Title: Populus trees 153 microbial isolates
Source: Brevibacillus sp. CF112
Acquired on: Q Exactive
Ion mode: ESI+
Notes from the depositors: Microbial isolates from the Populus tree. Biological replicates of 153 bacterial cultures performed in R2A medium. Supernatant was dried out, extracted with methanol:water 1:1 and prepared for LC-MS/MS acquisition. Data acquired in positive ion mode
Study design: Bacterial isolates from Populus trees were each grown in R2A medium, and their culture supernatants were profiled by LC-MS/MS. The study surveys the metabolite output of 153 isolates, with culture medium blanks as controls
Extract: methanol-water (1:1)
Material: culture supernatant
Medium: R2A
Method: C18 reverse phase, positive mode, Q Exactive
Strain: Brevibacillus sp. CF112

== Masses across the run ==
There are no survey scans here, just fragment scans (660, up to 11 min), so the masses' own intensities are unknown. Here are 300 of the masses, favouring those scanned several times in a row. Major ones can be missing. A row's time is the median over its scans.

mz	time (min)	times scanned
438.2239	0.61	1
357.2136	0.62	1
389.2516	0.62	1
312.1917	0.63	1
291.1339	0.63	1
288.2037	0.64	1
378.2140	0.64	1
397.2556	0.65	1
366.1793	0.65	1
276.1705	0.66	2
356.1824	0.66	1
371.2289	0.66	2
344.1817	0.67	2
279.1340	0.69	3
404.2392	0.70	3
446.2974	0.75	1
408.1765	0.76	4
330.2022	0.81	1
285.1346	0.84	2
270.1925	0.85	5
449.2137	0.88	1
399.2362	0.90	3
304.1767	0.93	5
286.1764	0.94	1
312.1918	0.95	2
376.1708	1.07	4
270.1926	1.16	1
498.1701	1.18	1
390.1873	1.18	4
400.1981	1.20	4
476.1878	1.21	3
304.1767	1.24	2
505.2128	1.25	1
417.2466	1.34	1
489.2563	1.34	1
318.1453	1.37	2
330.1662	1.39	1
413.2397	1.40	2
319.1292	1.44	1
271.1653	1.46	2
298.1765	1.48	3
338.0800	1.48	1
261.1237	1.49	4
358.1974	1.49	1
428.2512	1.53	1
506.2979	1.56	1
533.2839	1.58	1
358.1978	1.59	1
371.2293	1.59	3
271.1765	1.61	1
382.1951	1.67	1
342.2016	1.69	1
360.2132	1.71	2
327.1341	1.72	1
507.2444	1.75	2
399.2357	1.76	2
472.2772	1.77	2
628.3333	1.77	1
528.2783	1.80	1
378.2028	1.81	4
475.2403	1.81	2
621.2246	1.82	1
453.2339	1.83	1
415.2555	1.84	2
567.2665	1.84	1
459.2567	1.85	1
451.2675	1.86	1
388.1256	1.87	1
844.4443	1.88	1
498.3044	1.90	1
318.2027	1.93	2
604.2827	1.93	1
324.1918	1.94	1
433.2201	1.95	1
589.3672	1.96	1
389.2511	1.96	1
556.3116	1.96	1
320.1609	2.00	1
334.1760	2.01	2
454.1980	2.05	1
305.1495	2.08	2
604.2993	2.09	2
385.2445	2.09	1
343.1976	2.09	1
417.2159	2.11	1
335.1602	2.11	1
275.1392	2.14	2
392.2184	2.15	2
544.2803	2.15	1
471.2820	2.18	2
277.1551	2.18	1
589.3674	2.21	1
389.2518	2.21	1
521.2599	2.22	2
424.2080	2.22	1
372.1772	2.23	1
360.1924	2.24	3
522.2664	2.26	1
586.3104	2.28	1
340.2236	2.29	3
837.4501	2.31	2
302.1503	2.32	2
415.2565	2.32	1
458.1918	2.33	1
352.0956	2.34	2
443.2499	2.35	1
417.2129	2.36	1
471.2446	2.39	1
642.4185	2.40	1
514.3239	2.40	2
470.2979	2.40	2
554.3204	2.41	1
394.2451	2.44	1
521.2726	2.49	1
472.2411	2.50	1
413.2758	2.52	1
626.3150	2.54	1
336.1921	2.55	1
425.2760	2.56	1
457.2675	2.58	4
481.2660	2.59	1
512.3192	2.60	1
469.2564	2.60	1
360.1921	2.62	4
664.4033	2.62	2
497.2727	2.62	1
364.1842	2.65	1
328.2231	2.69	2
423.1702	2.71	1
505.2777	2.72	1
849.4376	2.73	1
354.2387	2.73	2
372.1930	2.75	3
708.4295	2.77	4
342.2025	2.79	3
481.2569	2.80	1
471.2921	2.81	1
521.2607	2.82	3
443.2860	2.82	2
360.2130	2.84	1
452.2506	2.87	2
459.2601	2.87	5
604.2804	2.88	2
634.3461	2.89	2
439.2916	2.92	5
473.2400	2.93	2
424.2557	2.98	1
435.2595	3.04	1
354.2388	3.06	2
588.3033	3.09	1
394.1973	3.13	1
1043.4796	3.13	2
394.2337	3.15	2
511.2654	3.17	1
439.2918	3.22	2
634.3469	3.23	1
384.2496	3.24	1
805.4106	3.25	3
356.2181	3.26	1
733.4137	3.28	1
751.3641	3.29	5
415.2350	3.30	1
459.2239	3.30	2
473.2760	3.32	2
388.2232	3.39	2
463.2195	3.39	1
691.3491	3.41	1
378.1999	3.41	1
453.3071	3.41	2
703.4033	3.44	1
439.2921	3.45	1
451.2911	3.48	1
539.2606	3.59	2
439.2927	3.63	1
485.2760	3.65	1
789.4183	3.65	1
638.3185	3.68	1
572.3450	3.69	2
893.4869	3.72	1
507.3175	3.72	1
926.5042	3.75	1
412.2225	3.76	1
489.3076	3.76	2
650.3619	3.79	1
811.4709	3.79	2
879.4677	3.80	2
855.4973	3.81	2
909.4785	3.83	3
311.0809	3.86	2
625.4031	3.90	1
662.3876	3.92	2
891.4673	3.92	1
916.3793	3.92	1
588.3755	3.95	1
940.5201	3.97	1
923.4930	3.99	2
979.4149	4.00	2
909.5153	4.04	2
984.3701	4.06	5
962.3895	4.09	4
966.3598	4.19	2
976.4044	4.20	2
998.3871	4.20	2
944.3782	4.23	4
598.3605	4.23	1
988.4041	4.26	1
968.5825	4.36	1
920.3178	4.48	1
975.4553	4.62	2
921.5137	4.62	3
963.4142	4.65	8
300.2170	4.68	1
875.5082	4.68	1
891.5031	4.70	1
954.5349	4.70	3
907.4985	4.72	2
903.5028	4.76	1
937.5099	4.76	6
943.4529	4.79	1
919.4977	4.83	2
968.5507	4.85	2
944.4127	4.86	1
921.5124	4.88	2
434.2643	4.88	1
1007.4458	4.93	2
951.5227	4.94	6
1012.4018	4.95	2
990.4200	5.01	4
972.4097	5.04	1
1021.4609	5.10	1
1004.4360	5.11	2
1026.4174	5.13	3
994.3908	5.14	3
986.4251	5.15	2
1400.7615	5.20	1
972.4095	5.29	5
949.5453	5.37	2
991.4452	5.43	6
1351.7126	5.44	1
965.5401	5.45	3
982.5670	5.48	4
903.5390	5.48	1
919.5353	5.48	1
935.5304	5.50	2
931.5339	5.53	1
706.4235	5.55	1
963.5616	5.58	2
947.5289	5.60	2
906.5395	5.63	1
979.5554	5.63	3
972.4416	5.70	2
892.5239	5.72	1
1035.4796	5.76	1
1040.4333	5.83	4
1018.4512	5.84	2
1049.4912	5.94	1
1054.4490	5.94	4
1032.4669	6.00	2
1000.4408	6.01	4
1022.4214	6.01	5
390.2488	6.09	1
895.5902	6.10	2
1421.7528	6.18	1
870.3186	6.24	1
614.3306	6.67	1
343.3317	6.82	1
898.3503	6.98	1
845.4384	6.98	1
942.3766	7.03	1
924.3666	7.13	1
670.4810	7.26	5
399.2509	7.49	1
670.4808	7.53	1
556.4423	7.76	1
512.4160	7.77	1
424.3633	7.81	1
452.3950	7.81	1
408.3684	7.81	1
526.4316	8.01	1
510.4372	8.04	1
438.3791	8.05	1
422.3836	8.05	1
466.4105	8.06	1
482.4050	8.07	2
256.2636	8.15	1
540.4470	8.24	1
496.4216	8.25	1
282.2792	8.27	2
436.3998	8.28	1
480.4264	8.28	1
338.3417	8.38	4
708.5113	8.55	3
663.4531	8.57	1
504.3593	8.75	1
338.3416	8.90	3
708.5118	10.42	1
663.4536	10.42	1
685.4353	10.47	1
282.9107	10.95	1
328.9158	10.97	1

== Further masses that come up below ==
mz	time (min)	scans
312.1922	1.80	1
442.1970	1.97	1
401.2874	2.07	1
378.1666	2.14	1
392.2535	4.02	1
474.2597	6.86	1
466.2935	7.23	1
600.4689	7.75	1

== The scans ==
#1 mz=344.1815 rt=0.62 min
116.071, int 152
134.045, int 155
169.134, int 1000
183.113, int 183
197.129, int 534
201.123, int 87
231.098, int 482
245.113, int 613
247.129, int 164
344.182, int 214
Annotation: [M+H]+ of C15H25N3O6; a weak lead is Pro-Val-Glu, CC(C)C(NC(=O)C1CCCN1)C(=O)NC(CCC(=O)O)C(=O)O or something close to it.
Assigned peaks:
- 344.182 precursor
- 247.129 C10H19N2O5+ (C5H7NO lost)
- 245.113 C10H17N2O5+ (C5H9NO lost)
- 231.098 C9H15N2O5+
- 201.123 C9H17N2O3+
- 197.129 C10H17N2O2+
- 183.113 C9H15N2O2+
- 169.134 C9H17N2O+
- 134.045 C4H8NO4+
- 116.071 C5H10NO2+

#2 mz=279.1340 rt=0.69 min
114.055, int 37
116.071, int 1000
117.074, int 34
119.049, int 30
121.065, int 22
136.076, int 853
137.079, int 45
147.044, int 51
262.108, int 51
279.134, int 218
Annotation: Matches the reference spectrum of tyrosyl-proline. Formula C14H18N2O4, ion [M+H]+, structure NC(Cc1ccc(O)cc1)C(=O)N1CCCC1C(=O)O. Regioisomers cannot be ruled out by MS2. Belongs to Carboxylic acids and derivatives.
Assigned peaks:
- 279.134 precursor
- 262.108 C14H16NO4+ (NH3 lost)
- 147.044 C9H7O2+
- 136.076 C8H10NO+ tyrosine immonium
- 121.065 C8H9O+
- 119.049 C8H7O+
- 116.071 C5H10NO2+
- 114.055 C5H8NO2+

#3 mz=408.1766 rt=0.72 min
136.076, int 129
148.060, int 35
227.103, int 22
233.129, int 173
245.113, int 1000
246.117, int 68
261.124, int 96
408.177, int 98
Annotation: [M+H]+ of C19H25N3O7; probably Tyr-Pro-Glu, NC(Cc1ccc(O)cc1)C(=O)N1CCCC1C(=O)NC(CCC(=O)O)C(=O)O or a near isomer.
Assigned peaks:
- 408.177 precursor
- 261.124 C14H17N2O3+
- 245.113 C10H17N2O5+
- 233.129 C13H17N2O2+
- 136.076 C8H10NO+

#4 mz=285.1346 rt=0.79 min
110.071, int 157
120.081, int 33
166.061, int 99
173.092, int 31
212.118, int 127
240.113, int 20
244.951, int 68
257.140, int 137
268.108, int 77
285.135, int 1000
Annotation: [M+H]+ of C15H16N4O2; a weak lead is CYCLO(-HIS-PHE), O=C1NC(Cc2cnc[nH]2)C(=O)NC1Cc1ccccc1 or something close to it. Class: Carboxylic acids and derivatives.
Assigned peaks:
- 285.135 precursor
- 268.108 C15H14N3O2+ (NH3 lost)
- 257.140 C14H17N4O+ (CO lost)
- 240.113 C14H14N3O+ (CH3NO lost)
- 212.118 C13H14N3+ (C2H3NO2 lost)
- 166.061 C7H8N3O2+
- 120.081 C8H10N+
- 110.071 C5H8N3+

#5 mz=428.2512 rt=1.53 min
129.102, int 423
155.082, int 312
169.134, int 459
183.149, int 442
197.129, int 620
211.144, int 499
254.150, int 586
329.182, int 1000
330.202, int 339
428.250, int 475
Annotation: [M+H]+ of C19H33N5O6; a weak lead is CC(C)C(N)C(=O)N1CCCC1C(=O)NCC(=O)NC(C(=O)NCC(=O)O)C(C)C or something close to it. Class: Polypeptides.
Possible structures for C19H33N5O6 [M+H]+ (probability):
- CC(C)C(N)C(=O)N1CCCC1C(=O)NCC(=O)NC(C(=O)NCC(=O)O)C(C)C, p=35%
- not listed, p=65%
Assigned peaks:
- 428.250 precursor
- 330.202 C15H28N3O5+ (C4H6N2O lost)
- 329.182 C14H25N4O5+ (C5H9NO lost)
- 254.150 C12H20N3O3+
- 211.144 C11H19N2O2+
- 197.129 C10H17N2O2+
- 183.149 C10H19N2O+
- 169.134 C9H17N2O+
- 155.082 C7H11N2O2+
- 129.102 C6H13N2O+

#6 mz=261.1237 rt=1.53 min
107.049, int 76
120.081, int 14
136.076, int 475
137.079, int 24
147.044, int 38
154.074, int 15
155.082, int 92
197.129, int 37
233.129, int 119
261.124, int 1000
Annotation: Tentative: cyclo(tyrosyl-prolyl) (C14H16N2O3, [M+H]+), O=C1C(Cc2ccc(O)cc2)N=C(O)C2CCCN12, or a close isomer.
Assigned peaks:
- 261.124 precursor
- 233.129 C13H17N2O2+ (CO lost)
- 155.082 C7H11N2O2+
- 147.044 C9H7O2+
- 136.076 C8H10NO+
- 107.049 C7H7O+

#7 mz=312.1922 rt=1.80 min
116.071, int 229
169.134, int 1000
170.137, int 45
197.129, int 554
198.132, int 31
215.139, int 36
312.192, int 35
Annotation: [M+H]+ of C15H25N3O4; a weak lead is Pro-Val-Pro, CC(C)C(NC(=O)C1CCCN1)C(=O)N1CCCC1C(=O)O or something close to it. Class: Carboxylic acids and derivatives.
Possible structures for C15H25N3O4 [M+H]+ (probability):
- Pro-Val-Pro, CC(C)C(NC(=O)C1CCCN1)C(=O)N1CCCC1C(=O)O, p=30%
- Val-pro-pro, CC(C)C(N)C(=O)N1CCCC1C(=O)N1CCCC1C(=O)O, p=11%
- not listed, p=59%
Assigned peaks:
- 312.192 precursor
- 197.129 C10H17N2O2+
- 169.134 C9H17N2O+
- 116.071 C5H10NO2+

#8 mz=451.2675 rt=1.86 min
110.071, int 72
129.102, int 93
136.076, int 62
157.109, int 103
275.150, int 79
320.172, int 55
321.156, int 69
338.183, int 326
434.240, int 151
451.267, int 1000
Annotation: [M+H]+ of C21H34N6O5; a weak lead is Arg-Tyr-Ile, CCC(C)C(NC(=O)C(Cc1ccc(O)cc1)NC(=O)C(N)CCCN=C(N)N)C(=O)O or something close to it. Class: Polypeptides.
Possible structures for C21H34N6O5 [M+H]+ (probability):
- Arg-Tyr-Ile, CCC(C)C(NC(=O)C(Cc1ccc(O)cc1)NC(=O)C(N)CCCN=C(N)N)C(=O)O, p=5%
- Arg-Tyr-Leu, CC(C)CC(NC(=O)C(Cc1ccc(O)cc1)NC(=O)C(N)CCCN=C(N)N)C(=O)O, p=5%
- not listed, p=90%
Assigned peaks:
- 451.267 precursor
- 434.240 C21H32N5O5+ (NH3 lost)
- 338.183 C15H24N5O4+
- 321.156 C15H21N4O4+
- 320.172 C15H22N5O3+
- 275.150 C14H19N4O2+
- 157.109 C6H13N4O+
- 136.076 C8H10NO+
- 129.102 C6H13N2O+
- 110.071 C5H8N3+

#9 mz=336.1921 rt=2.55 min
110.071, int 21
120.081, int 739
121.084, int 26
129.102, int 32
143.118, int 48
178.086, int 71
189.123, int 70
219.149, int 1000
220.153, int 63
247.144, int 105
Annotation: [M+H]+ of C17H25N3O4; a weak lead is Phe-Val-Ala, CC(NC(=O)C(NC(=O)C(N)Cc1ccccc1)C(C)C)C(=O)O or something close to it.
Possible structures for C17H25N3O4 [M+H]+ (probability):
- Phe-Val-Ala, CC(NC(=O)C(NC(=O)C(N)Cc1ccccc1)C(C)C)C(=O)O, p=21%
- not listed, p=79%
Assigned peaks:
- 247.144 C14H19N2O2+ (C3H7NO2 lost)
- 219.149 C13H19N2O+
- 189.123 C8H17N2O3+
- 178.086 C10H12NO2+
- 143.118 C7H15N2O+
- 120.081 C8H10N+

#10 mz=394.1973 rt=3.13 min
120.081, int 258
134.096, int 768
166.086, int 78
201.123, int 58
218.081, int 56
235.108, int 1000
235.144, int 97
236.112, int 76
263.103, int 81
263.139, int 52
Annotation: [M+H]+ of C19H27N3O6; a weak lead is Leu-Asp-Phe, CC(C)CC(N)C(=O)NC(CC(=O)O)C(=O)NC(Cc1ccccc1)C(=O)O or something close to it.
Assigned peaks:
- 263.139 C14H19N2O3+
- 263.103 C13H15N2O4+
- 235.144 C13H19N2O2+
- 235.108 C12H15N2O3+
- 218.081 C12H12NO3+
- 201.123 C9H17N2O3+
- 166.086 C9H12NO2+
- 134.096 C9H12N+
- 120.081 C8H10N+

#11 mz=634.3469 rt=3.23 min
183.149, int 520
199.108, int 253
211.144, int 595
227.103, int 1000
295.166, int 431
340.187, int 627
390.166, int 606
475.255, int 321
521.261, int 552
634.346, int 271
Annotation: [M+H]+ of C31H47N5O9; a weak lead is CCC(C)C(NC(=O)C(Cc1ccc(O)cc1)NC(=O)C(CC(C)C)NC(=O)C1CCCN1C(=O)C(N)CCC(=O)O)C(=O)O or something close to it. Class: Polypeptides.
Assigned peaks:
- 634.346 precursor
- 521.261 C25H37N4O8+
- 475.255 C24H35N4O6+
- 390.166 C19H24N3O6+
- 340.187 C16H26N3O5+
- 295.166 C15H23N2O4+
- 227.103 C10H15N2O4+
- 211.144 C11H19N2O2+
- 199.108 C9H15N2O3+
- 183.149 C10H19N2O+

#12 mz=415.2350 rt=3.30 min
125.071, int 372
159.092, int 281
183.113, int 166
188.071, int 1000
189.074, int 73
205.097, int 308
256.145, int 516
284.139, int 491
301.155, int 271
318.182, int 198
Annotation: [M+H]+ of C22H30N4O4; a weak lead is CCC(C)C(NC(=O)C(Cc1c[nH]c2ccccc12)NC(=O)C1CCCN1)C(=O)O or something close to it. Class: Carboxylic acids and derivatives.
Assigned peaks:
- 318.182 C17H24N3O3+ (C5H7NO lost)
- 301.155 C17H21N2O3+
- 284.139 C16H18N3O2+
- 256.145 C15H18N3O+
- 205.097 C11H13N2O2+
- 188.071 C11H10NO2+
- 183.113 C9H15N2O2+
- 159.092 C10H11N2+
- 125.071 C6H9N2O+

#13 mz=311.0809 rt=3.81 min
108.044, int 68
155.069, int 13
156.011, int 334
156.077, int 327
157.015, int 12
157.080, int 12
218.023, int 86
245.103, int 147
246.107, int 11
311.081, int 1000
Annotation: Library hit: Sulfadimethoxine; C12H14N4O4S; [M+H]+; COc1cc(NS(=O)(=O)c2ccc(N)cc2)nc(OC)n1. Regioisomers cannot be ruled out by MS2.
Assigned peaks:
- 311.081 precursor
- 245.103 C12H13N4O2+ (H2O2S lost)
- 218.023 C6H8N3O4S+ (C6H7N lost)
- 156.077 C6H10N3O2+
- 156.011 C6H6NO2S+
- 108.044 C6H6NO+

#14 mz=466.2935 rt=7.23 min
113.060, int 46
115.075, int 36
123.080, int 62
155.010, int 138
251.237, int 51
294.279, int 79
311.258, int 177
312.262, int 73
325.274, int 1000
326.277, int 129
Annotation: LPE 17:1, C22H44NO7P, [M+H]+; lysophosphatidylethanolamine by its class-specific fragments. Double-bond position and branching are not determined.
Assigned peaks:
- 325.274 C20H37O3+
- 311.258 C19H35O3+
- 294.279 C19H36NO+
- 251.237 C17H31O+
- 155.010 C3H8O5P+
- 123.080 C8H11O+
- 113.060 C6H9O2+

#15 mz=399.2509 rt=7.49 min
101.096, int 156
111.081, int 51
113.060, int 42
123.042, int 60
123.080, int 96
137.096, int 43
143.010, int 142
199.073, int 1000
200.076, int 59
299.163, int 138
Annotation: Tentative: Tri(butoxyethyl)phosphate (C18H39O7P, [M+H]+), C(COCCCC)OP(=O)(OCCOCCCC)OCCOCCCC, or a close isomer.
Assigned peaks:
- 299.163 C12H28O6P+
- 199.073 C6H16O5P+
- 143.010 C2H8O5P+

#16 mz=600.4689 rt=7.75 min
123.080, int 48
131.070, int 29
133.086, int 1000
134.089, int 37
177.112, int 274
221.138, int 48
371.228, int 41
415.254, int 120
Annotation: [M+NH4]+ of C30H62O10; probably Polidocanol, CCCCCCCCCCCCOCCOCCOCCOCCOCCOCCOCCOCCOCCO or a near isomer. Class: Organooxygen compounds.
Assigned peaks:
- 415.254 C18H39O10+
- 371.228 C16H35O9+
- 221.138 C10H21O5+
- 177.112 C8H17O4+
- 133.086 C6H13O3+
- 123.080 C8H11O+

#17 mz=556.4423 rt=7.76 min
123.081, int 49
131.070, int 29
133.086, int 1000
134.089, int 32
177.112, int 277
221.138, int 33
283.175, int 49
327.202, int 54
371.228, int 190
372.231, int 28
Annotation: [M+NH4]+ of C28H58O9; a weak lead is Octaethylene glycol monododecyl ether, CCCCCCCCCCCCOCCOCCOCCOCCOCCOCCOCCOCCO or something close to it. Class: Organooxygen compounds.
Assigned peaks:
- 371.228 C16H35O9+
- 327.202 C14H31O8+
- 283.175 C12H27O7+
- 177.112 C8H17O4+
- 133.086 C6H13O3+
- 123.081 C8H11O+

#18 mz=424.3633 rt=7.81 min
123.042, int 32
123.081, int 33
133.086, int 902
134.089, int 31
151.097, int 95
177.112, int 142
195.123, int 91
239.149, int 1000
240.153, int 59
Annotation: [M+NH4]+ of C22H46O6; probably Laureth-5, CCCCCCCCCCCCOCCOCCOCCOCCOCCO or a near isomer.
Possible structures for C22H46O6 [M+NH4]+ (probability):
- Laureth-5, CCCCCCCCCCCCOCCOCCOCCOCCOCCO, p=44%
- CCCCCCCCCCC(C)OCCOCCOCCOCCOCCO, p=17%
- CCCCCCCCCC(CC)OCCOCCOCCOCCOCCO, p=4%
- CCCCCCCC(CCCC)OCCOCCOCCOCCOCCO, p=3%
- not listed, p=32%
Assigned peaks:
- 239.149 C10H23O6+
- 195.123 C8H19O5+
- 151.097 C6H15O4+

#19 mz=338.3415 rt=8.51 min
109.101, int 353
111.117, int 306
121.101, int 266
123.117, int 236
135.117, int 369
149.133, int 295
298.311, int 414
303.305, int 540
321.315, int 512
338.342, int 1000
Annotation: C22H43NO, [M+H]+: FA 22:1 amide or an isomer (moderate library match).
Assigned peaks:
- 338.342 precursor
- 321.315 C22H41O+ (NH3 lost)
- 303.305 C22H39+ (H2O + NH3 lost)
- 149.133 C11H17+
- 135.117 C10H15+
- 123.117 C9H15+
- 121.101 C9H13+
- 111.117 C8H15+
- 109.101 C8H13+

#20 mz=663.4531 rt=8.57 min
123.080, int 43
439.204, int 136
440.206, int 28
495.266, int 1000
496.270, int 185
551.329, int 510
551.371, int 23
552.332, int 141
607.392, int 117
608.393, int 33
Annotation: Likely Tris(2,4-di-tert-butylphenyl)phosphate, CC(C)(C)c1ccc(OP(=O)(Oc2ccc(C(C)(C)C)cc2C(C)(C)C)Oc2ccc(C(C)(C)C)cc2C(C)(C)C)c(C(C)(C)C)c1 (C42H63O4P, [M+H]+). Class: Organic phosphoric acids and derivatives.
Possible structures for C42H63O4P [M+H]+ (probability):
- Tris(2,4-di-tert-butylphenyl)phosphate, CC(C)(C)c1ccc(OP(=O)(Oc2ccc(C(C)(C)C)cc2C(C)(C)C)Oc2ccc(C(C)(C)C)cc2C(C)(C)C)c(C(C)(C)C)c1, p=83%
- not listed, p=17%
Assigned peaks:
- 607.392 C38H56O4P+ (C4H8 lost)
- 551.329 C34H48O4P+
- 495.266 C30H40O4P+
- 439.204 C26H32O4P+
- 123.080 C8H11O+

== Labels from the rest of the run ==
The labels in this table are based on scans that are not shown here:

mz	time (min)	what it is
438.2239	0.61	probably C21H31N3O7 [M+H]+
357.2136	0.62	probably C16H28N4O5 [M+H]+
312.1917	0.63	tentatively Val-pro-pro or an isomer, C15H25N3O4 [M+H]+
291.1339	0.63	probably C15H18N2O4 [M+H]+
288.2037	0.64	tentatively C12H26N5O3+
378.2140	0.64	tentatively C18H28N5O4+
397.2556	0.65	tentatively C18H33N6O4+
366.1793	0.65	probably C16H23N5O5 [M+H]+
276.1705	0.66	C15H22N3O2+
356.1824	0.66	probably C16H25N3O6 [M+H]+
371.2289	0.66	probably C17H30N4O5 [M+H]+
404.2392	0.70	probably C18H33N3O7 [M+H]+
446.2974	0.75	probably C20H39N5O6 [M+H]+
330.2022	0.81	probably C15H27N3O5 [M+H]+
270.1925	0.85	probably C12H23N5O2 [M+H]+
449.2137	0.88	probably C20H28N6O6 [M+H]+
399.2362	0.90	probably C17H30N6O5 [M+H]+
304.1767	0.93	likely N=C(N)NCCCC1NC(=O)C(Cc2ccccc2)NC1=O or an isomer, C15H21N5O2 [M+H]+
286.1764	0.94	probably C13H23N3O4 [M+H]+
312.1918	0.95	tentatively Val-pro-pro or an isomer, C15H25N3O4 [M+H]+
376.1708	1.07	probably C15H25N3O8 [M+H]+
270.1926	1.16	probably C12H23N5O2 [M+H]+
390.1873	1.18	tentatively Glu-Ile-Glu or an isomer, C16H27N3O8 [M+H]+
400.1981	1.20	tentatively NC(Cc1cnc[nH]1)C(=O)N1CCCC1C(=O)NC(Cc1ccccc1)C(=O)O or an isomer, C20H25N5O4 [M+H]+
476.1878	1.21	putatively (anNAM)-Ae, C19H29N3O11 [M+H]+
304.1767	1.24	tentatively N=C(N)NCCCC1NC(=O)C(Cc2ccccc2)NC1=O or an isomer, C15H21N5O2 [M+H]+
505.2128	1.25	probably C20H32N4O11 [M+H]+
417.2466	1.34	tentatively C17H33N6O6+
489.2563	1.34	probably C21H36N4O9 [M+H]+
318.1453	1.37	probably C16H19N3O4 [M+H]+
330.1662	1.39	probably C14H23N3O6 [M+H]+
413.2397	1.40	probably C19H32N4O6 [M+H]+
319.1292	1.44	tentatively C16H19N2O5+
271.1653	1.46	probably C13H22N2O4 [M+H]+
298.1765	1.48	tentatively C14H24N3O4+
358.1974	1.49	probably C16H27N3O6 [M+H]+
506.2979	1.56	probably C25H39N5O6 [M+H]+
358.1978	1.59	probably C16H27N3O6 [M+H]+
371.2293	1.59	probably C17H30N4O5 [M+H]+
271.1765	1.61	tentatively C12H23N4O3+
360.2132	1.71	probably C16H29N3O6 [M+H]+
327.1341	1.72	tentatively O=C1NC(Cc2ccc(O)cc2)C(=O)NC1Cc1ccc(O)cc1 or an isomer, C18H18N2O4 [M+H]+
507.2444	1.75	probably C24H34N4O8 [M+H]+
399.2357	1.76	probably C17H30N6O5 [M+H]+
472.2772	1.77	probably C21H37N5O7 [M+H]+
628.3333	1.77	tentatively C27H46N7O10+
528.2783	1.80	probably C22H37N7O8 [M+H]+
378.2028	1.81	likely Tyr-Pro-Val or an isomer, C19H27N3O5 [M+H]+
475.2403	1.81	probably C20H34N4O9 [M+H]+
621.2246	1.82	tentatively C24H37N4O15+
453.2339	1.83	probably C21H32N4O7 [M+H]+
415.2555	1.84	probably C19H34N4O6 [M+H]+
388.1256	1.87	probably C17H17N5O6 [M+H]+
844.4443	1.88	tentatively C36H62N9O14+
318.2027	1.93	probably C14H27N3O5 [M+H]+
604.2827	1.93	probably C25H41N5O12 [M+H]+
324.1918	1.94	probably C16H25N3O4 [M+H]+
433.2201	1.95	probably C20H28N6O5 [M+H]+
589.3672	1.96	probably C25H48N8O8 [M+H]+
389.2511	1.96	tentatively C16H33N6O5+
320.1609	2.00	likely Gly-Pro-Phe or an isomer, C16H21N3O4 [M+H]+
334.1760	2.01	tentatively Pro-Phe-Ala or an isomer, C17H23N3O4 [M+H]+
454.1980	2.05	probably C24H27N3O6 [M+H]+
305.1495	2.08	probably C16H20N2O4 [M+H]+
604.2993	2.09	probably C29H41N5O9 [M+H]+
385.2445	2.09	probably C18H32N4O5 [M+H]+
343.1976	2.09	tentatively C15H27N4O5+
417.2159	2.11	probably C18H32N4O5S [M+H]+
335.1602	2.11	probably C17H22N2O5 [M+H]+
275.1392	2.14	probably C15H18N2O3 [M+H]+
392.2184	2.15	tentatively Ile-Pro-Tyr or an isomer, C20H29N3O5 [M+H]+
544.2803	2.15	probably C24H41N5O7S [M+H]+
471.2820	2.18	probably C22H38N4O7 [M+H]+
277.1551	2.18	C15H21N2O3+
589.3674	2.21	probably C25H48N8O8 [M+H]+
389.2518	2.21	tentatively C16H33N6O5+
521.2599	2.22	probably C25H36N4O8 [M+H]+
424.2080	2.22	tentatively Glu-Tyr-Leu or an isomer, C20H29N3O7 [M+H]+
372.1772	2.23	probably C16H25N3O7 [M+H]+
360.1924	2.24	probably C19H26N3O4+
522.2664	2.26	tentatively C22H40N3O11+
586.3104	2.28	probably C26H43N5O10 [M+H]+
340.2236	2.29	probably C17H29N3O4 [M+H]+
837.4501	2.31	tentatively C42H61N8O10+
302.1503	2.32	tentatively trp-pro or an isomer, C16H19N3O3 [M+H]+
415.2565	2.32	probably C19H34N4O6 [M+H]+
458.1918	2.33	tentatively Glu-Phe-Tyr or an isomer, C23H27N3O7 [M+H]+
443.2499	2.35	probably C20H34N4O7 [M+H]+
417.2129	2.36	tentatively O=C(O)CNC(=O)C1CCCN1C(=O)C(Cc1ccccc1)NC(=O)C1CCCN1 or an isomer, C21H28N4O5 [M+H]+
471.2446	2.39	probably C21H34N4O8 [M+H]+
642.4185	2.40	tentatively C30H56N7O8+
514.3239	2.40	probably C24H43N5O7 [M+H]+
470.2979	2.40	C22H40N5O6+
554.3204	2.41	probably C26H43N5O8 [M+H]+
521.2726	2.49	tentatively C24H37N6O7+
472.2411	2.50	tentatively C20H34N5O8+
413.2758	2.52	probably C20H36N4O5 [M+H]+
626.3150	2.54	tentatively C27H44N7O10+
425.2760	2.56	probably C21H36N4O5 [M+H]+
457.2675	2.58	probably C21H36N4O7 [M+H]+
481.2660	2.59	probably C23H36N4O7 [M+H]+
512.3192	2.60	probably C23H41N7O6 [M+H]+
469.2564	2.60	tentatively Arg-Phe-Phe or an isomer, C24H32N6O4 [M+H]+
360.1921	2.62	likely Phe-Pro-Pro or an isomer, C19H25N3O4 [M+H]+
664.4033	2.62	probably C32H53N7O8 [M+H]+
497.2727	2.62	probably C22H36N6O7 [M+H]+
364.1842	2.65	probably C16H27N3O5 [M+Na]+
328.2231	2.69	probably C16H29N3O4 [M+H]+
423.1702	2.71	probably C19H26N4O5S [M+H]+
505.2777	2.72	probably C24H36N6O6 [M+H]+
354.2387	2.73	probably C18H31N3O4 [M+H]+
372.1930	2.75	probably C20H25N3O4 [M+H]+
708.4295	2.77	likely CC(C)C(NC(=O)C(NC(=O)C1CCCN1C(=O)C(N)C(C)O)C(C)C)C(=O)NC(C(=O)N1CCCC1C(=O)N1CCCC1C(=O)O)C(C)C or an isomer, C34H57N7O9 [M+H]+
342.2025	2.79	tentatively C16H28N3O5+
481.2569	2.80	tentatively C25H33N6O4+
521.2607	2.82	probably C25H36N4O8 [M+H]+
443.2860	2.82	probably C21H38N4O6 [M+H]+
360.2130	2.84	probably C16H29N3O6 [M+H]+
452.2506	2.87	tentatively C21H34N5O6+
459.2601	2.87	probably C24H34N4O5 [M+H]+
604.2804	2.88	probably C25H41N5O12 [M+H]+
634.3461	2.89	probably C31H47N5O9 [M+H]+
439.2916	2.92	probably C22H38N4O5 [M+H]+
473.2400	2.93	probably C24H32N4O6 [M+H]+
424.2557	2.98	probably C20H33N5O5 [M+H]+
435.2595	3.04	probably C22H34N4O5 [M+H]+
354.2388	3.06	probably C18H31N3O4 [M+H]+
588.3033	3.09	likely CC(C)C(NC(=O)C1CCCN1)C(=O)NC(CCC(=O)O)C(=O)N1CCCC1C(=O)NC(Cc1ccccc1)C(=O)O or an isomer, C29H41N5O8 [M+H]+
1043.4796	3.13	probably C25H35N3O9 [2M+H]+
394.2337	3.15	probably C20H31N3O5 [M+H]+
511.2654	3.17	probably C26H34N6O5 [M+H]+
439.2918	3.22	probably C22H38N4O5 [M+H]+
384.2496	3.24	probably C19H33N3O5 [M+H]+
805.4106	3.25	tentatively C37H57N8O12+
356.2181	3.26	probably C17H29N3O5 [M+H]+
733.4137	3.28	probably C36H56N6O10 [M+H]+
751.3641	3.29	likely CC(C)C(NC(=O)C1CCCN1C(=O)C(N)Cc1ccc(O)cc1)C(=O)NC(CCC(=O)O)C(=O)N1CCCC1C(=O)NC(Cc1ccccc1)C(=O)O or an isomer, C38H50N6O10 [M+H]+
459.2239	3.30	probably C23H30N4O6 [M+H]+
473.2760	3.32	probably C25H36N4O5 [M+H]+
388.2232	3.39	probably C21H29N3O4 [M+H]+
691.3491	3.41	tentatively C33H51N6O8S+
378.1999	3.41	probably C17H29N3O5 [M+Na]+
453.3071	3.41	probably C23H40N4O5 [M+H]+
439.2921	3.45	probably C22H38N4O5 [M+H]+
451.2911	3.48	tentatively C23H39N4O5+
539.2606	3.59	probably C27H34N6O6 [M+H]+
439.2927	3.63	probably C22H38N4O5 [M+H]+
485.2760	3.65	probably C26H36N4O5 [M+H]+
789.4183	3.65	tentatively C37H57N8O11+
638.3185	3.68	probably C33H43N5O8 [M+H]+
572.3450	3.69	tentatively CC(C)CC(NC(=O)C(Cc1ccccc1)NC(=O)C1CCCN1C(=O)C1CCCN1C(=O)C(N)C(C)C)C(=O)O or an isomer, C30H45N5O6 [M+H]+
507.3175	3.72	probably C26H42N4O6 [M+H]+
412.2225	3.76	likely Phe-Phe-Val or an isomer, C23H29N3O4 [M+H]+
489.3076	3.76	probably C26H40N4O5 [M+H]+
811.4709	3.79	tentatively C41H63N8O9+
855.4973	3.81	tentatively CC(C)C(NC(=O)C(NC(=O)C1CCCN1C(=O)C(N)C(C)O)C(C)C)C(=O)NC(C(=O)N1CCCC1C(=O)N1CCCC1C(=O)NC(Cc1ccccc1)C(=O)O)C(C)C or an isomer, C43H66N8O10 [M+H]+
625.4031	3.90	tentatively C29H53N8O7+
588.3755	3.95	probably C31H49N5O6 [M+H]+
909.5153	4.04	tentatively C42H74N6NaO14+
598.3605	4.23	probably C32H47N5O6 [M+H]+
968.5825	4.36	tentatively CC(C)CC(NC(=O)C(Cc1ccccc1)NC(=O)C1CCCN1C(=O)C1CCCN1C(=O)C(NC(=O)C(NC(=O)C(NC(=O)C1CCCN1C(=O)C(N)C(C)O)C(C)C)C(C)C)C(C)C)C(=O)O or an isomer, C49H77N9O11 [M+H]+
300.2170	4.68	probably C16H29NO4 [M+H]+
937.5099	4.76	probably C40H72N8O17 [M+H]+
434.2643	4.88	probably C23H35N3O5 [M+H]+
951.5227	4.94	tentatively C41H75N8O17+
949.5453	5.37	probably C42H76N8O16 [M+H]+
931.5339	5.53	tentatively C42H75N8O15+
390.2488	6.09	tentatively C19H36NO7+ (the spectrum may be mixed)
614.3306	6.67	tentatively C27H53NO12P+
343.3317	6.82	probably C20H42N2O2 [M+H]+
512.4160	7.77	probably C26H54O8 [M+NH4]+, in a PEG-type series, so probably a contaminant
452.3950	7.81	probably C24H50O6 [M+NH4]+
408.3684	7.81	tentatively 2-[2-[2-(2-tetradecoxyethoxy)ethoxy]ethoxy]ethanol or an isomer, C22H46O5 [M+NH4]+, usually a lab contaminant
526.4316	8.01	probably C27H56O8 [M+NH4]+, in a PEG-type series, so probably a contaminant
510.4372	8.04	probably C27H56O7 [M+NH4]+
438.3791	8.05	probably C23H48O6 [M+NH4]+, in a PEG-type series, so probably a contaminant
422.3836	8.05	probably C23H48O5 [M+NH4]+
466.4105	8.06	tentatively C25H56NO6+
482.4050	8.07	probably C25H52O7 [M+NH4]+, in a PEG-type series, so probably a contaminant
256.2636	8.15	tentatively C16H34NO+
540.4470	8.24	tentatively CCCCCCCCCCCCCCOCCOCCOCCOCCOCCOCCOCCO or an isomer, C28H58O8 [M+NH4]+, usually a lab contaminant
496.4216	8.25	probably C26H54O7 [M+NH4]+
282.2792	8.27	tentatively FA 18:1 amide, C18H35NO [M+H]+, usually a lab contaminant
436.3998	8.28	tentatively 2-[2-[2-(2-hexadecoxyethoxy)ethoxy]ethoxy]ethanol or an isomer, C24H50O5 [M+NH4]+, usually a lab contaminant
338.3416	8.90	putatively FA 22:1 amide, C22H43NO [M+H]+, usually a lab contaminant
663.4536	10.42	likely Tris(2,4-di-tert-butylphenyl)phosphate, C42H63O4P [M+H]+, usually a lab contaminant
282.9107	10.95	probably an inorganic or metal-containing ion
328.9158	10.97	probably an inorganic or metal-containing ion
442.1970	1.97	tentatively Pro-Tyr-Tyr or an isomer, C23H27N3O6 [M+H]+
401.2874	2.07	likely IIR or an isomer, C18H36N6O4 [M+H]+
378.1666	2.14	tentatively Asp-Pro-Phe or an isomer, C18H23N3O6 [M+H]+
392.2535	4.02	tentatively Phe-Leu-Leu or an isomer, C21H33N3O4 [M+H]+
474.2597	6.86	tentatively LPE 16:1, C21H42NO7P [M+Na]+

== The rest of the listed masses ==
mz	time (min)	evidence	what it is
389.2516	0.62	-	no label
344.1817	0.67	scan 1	tentatively Pro-Val-Glu or an isomer, C15H25N3O6 [M+H]+
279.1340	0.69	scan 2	putatively tyrosyl-proline, C14H18N2O4 [M+H]+
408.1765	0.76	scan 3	likely Tyr-Pro-Glu or an isomer, C19H25N3O7 [M+H]+
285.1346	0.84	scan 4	tentatively CYCLO(-HIS-PHE) or an isomer, C15H16N4O2 [M+H]+
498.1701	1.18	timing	probably [M+Na]+ of the molecule that gives 476.1878 (putatively (anNAM)-Ae)
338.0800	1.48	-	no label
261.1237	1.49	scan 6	tentatively cyclo(tyrosyl-prolyl) or an isomer, C14H16N2O3 [M+H]+
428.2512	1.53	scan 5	tentatively CC(C)C(N)C(=O)N1CCCC1C(=O)NCC(=O)NC(C(=O)NCC(=O)O)C(C)C or an isomer, C19H33N5O6 [M+H]+
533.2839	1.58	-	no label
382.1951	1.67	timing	probably [M+Na]+ of the molecule that gives 360.2132 (C16H29N3O6)
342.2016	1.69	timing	probably [M+H-H2O]+ of the molecule that gives 360.2132 (C16H29N3O6)
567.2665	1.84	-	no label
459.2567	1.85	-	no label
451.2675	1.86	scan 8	tentatively Arg-Tyr-Ile or an isomer, C21H34N6O5 [M+H]+
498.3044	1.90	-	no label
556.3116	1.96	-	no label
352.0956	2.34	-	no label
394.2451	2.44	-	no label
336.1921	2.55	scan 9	tentatively Phe-Val-Ala or an isomer, C17H25N3O4 [M+H]+
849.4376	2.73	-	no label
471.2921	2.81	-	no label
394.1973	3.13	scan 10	tentatively Leu-Asp-Phe or an isomer, C19H27N3O6 [M+H]+
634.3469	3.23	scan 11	tentatively CCC(C)C(NC(=O)C(Cc1ccc(O)cc1)NC(=O)C(CC(C)C)NC(=O)C1CCCN1C(=O)C(N)CCC(=O)O)C(=O)O or an isomer, C31H47N5O9 [M+H]+
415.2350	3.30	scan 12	tentatively CCC(C)C(NC(=O)C(Cc1c[nH]c2ccccc12)NC(=O)C1CCCN1)C(=O)O or an isomer, C22H30N4O4 [M+H]+
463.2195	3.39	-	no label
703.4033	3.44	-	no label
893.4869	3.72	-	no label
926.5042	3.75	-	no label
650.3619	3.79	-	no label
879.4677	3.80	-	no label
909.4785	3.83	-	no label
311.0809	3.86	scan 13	putatively Sulfadimethoxine, C12H14N4O4S [M+H]+, often an added standard
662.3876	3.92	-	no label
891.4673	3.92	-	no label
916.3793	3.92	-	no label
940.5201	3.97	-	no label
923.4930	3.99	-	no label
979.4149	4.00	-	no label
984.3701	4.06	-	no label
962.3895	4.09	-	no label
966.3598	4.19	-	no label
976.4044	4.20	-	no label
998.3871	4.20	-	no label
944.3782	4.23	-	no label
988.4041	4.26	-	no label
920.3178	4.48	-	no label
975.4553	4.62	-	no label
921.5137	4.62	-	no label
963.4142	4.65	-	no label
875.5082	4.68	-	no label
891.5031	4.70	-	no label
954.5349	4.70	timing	probably [M+NH4]+ of the molecule that gives 937.5099 (C40H72N8O17)
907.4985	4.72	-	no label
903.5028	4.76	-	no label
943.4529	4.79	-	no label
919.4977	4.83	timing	probably [M+H-H2O]+ of the molecule that gives 937.5099 (C40H72N8O17)
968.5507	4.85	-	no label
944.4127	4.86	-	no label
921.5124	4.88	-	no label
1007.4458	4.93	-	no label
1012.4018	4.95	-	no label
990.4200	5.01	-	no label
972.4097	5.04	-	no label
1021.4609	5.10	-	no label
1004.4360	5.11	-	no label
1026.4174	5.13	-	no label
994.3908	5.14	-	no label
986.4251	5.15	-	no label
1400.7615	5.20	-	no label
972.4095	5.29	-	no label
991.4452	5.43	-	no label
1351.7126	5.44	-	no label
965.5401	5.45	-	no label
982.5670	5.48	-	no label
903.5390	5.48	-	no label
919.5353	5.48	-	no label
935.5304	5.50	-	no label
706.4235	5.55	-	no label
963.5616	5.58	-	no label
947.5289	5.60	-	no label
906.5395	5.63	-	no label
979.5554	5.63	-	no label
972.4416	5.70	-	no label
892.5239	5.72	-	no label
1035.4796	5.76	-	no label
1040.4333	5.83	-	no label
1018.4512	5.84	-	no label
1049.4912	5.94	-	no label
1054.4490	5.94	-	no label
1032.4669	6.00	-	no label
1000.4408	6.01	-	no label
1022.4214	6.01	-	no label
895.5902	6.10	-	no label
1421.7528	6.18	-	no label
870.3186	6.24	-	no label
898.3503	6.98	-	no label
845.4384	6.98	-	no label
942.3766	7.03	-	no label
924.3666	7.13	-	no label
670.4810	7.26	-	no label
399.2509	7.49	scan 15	tentatively Tri(butoxyethyl)phosphate or an isomer, C18H39O7P [M+H]+, usually a lab contaminant
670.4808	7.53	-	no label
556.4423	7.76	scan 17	tentatively Octaethylene glycol monododecyl ether or an isomer, C28H58O9 [M+NH4]+, usually a lab contaminant
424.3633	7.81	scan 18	likely Laureth-5 or an isomer, C22H46O6 [M+NH4]+, usually a lab contaminant
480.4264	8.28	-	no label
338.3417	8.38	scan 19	tentatively FA 22:1 amide or an isomer, C22H43NO [M+H]+, usually a lab contaminant
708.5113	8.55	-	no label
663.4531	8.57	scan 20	likely Tris(2,4-di-tert-butylphenyl)phosphate, C42H63O4P [M+H]+, usually a lab contaminant
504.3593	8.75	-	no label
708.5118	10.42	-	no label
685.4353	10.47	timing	probably [M+Na]+ of the molecule that gives 663.4536 (likely Tris(2,4-di-tert-butylphenyl)phosphate), usually a lab contaminant
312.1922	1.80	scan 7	tentatively Pro-Val-Pro or an isomer, C15H25N3O4 [M+H]+
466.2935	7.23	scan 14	LPE 17:1, C22H44NO7P [M+H]+
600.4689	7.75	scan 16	likely Polidocanol or an isomer, C30H62O10 [M+NH4]+, usually a lab contaminant

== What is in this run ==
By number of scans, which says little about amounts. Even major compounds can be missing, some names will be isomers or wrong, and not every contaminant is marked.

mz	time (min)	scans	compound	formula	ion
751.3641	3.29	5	likely CC(C)C(NC(=O)C1CCCN1C(=O)C(N)Cc1ccc(O)cc1)C(=O)NC(CCC(=O)O)C(=O)N1CCCC1C(=O)NC(Cc1ccccc1)C(=O)O or an isomer	C38H50N6O10	[M+H]+
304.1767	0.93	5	likely N=C(N)NCCCC1NC(=O)C(Cc2ccccc2)NC1=O or an isomer	C15H21N5O2	[M+H]+
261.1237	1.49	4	tentatively cyclo(tyrosyl-prolyl) or an isomer	C14H16N2O3	[M+H]+
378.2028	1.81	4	likely Tyr-Pro-Val or an isomer	C19H27N3O5	[M+H]+
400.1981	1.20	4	tentatively NC(Cc1cnc[nH]1)C(=O)N1CCCC1C(=O)NC(Cc1ccccc1)C(=O)O or an isomer	C20H25N5O4	[M+H]+
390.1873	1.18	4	tentatively Glu-Ile-Glu or an isomer	C16H27N3O8	[M+H]+
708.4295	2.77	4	likely CC(C)C(NC(=O)C(NC(=O)C1CCCN1C(=O)C(N)C(C)O)C(C)C)C(=O)NC(C(=O)N1CCCC1C(=O)N1CCCC1C(=O)O)C(C)C or an isomer	C34H57N7O9	[M+H]+
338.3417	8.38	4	tentatively FA 22:1 amide or an isomer, usually a lab contaminant	C22H43NO	[M+H]+
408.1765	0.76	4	likely Tyr-Pro-Glu or an isomer	C19H25N3O7	[M+H]+
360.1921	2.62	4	likely Phe-Pro-Pro or an isomer	C19H25N3O4	[M+H]+
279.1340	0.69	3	putatively tyrosyl-proline	C14H18N2O4	[M+H]+
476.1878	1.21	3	putatively (anNAM)-Ae	C19H29N3O11	[M+H]+
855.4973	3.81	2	tentatively CC(C)C(NC(=O)C(NC(=O)C1CCCN1C(=O)C(N)C(C)O)C(C)C)C(=O)NC(C(=O)N1CCCC1C(=O)N1CCCC1C(=O)NC(Cc1ccccc1)C(=O)O)C(C)C or an isomer	C43H66N8O10	[M+H]+
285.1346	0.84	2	tentatively CYCLO(-HIS-PHE) or an isomer	C15H16N4O2	[M+H]+
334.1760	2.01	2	tentatively Pro-Phe-Ala or an isomer	C17H23N3O4	[M+H]+
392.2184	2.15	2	tentatively Ile-Pro-Tyr or an isomer	C20H29N3O5	[M+H]+
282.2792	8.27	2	tentatively FA 18:1 amide, usually a lab contaminant	C18H35NO	[M+H]+
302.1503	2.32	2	tentatively trp-pro or an isomer	C16H19N3O3	[M+H]+
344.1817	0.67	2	tentatively Pro-Val-Glu or an isomer	C15H25N3O6	[M+H]+
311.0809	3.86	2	putatively Sulfadimethoxine, often an added standard	C12H14N4O4S	[M+H]+
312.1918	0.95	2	tentatively Val-pro-pro or an isomer	C15H25N3O4	[M+H]+
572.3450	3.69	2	tentatively CC(C)CC(NC(=O)C(Cc1ccccc1)NC(=O)C1CCCN1C(=O)C1CCCN1C(=O)C(N)C(C)C)C(=O)O or an isomer	C30H45N5O6	[M+H]+
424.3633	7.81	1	likely Laureth-5 or an isomer, usually a lab contaminant	C22H46O6	[M+NH4]+
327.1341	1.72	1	tentatively O=C1NC(Cc2ccc(O)cc2)C(=O)NC1Cc1ccc(O)cc1 or an isomer	C18H18N2O4	[M+H]+
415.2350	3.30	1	tentatively CCC(C)C(NC(=O)C(Cc1c[nH]c2ccccc12)NC(=O)C1CCCN1)C(=O)O or an isomer	C22H30N4O4	[M+H]+
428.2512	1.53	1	tentatively CC(C)C(N)C(=O)N1CCCC1C(=O)NCC(=O)NC(C(=O)NCC(=O)O)C(C)C or an isomer	C19H33N5O6	[M+H]+
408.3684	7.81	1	tentatively 2-[2-[2-(2-tetradecoxyethoxy)ethoxy]ethoxy]ethanol or an isomer, usually a lab contaminant	C22H46O5	[M+NH4]+
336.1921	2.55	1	tentatively Phe-Val-Ala or an isomer	C17H25N3O4	[M+H]+
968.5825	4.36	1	tentatively CC(C)CC(NC(=O)C(Cc1ccccc1)NC(=O)C1CCCN1C(=O)C1CCCN1C(=O)C(NC(=O)C(NC(=O)C(NC(=O)C1CCCN1C(=O)C(N)C(C)O)C(C)C)C(C)C)C(C)C)C(=O)O or an isomer	C49H77N9O11	[M+H]+
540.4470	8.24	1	tentatively CCCCCCCCCCCCCCOCCOCCOCCOCCOCCOCCOCCO or an isomer, usually a lab contaminant	C28H58O8	[M+NH4]+
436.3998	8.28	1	tentatively 2-[2-[2-(2-hexadecoxyethoxy)ethoxy]ethoxy]ethanol or an isomer, usually a lab contaminant	C24H50O5	[M+NH4]+
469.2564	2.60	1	tentatively Arg-Phe-Phe or an isomer	C24H32N6O4	[M+H]+
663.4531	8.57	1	likely Tris(2,4-di-tert-butylphenyl)phosphate, usually a lab contaminant	C42H63O4P	[M+H]+
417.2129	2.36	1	tentatively O=C(O)CNC(=O)C1CCCN1C(=O)C(Cc1ccccc1)NC(=O)C1CCCN1 or an isomer	C21H28N4O5	[M+H]+
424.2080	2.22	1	tentatively Glu-Tyr-Leu or an isomer	C20H29N3O7	[M+H]+
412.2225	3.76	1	likely Phe-Phe-Val or an isomer	C23H29N3O4	[M+H]+
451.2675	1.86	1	tentatively Arg-Tyr-Ile or an isomer	C21H34N6O5	[M+H]+
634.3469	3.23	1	tentatively CCC(C)C(NC(=O)C(Cc1ccc(O)cc1)NC(=O)C(CC(C)C)NC(=O)C1CCCN1C(=O)C(N)CCC(=O)O)C(=O)O or an isomer	C31H47N5O9	[M+H]+
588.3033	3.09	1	likely CC(C)C(NC(=O)C1CCCN1)C(=O)NC(CCC(=O)O)C(=O)N1CCCC1C(=O)NC(Cc1ccccc1)C(=O)O or an isomer	C29H41N5O8	[M+H]+
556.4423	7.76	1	tentatively Octaethylene glycol monododecyl ether or an isomer, usually a lab contaminant	C28H58O9	[M+NH4]+
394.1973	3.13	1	tentatively Leu-Asp-Phe or an isomer	C19H27N3O6	[M+H]+
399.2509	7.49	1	tentatively Tri(butoxyethyl)phosphate or an isomer, usually a lab contaminant	C18H39O7P	[M+H]+
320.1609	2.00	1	likely Gly-Pro-Phe or an isomer	C16H21N3O4	[M+H]+
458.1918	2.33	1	tentatively Glu-Phe-Tyr or an isomer	C23H27N3O7	[M+H]+
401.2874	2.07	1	likely IIR or an isomer	C18H36N6O4	[M+H]+
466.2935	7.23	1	LPE 17:1	C22H44NO7P	[M+H]+
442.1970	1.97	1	tentatively Pro-Tyr-Tyr or an isomer	C23H27N3O6	[M+H]+
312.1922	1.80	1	tentatively Pro-Val-Pro or an isomer	C15H25N3O4	[M+H]+
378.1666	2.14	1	tentatively Asp-Pro-Phe or an isomer	C18H23N3O6	[M+H]+
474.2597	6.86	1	tentatively LPE 16:1	C21H42NO7P	[M+Na]+
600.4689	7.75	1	likely Polidocanol or an isomer, usually a lab contaminant	C30H62O10	[M+NH4]+
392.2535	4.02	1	tentatively Phe-Leu-Leu or an isomer	C21H33N3O4	[M+H]+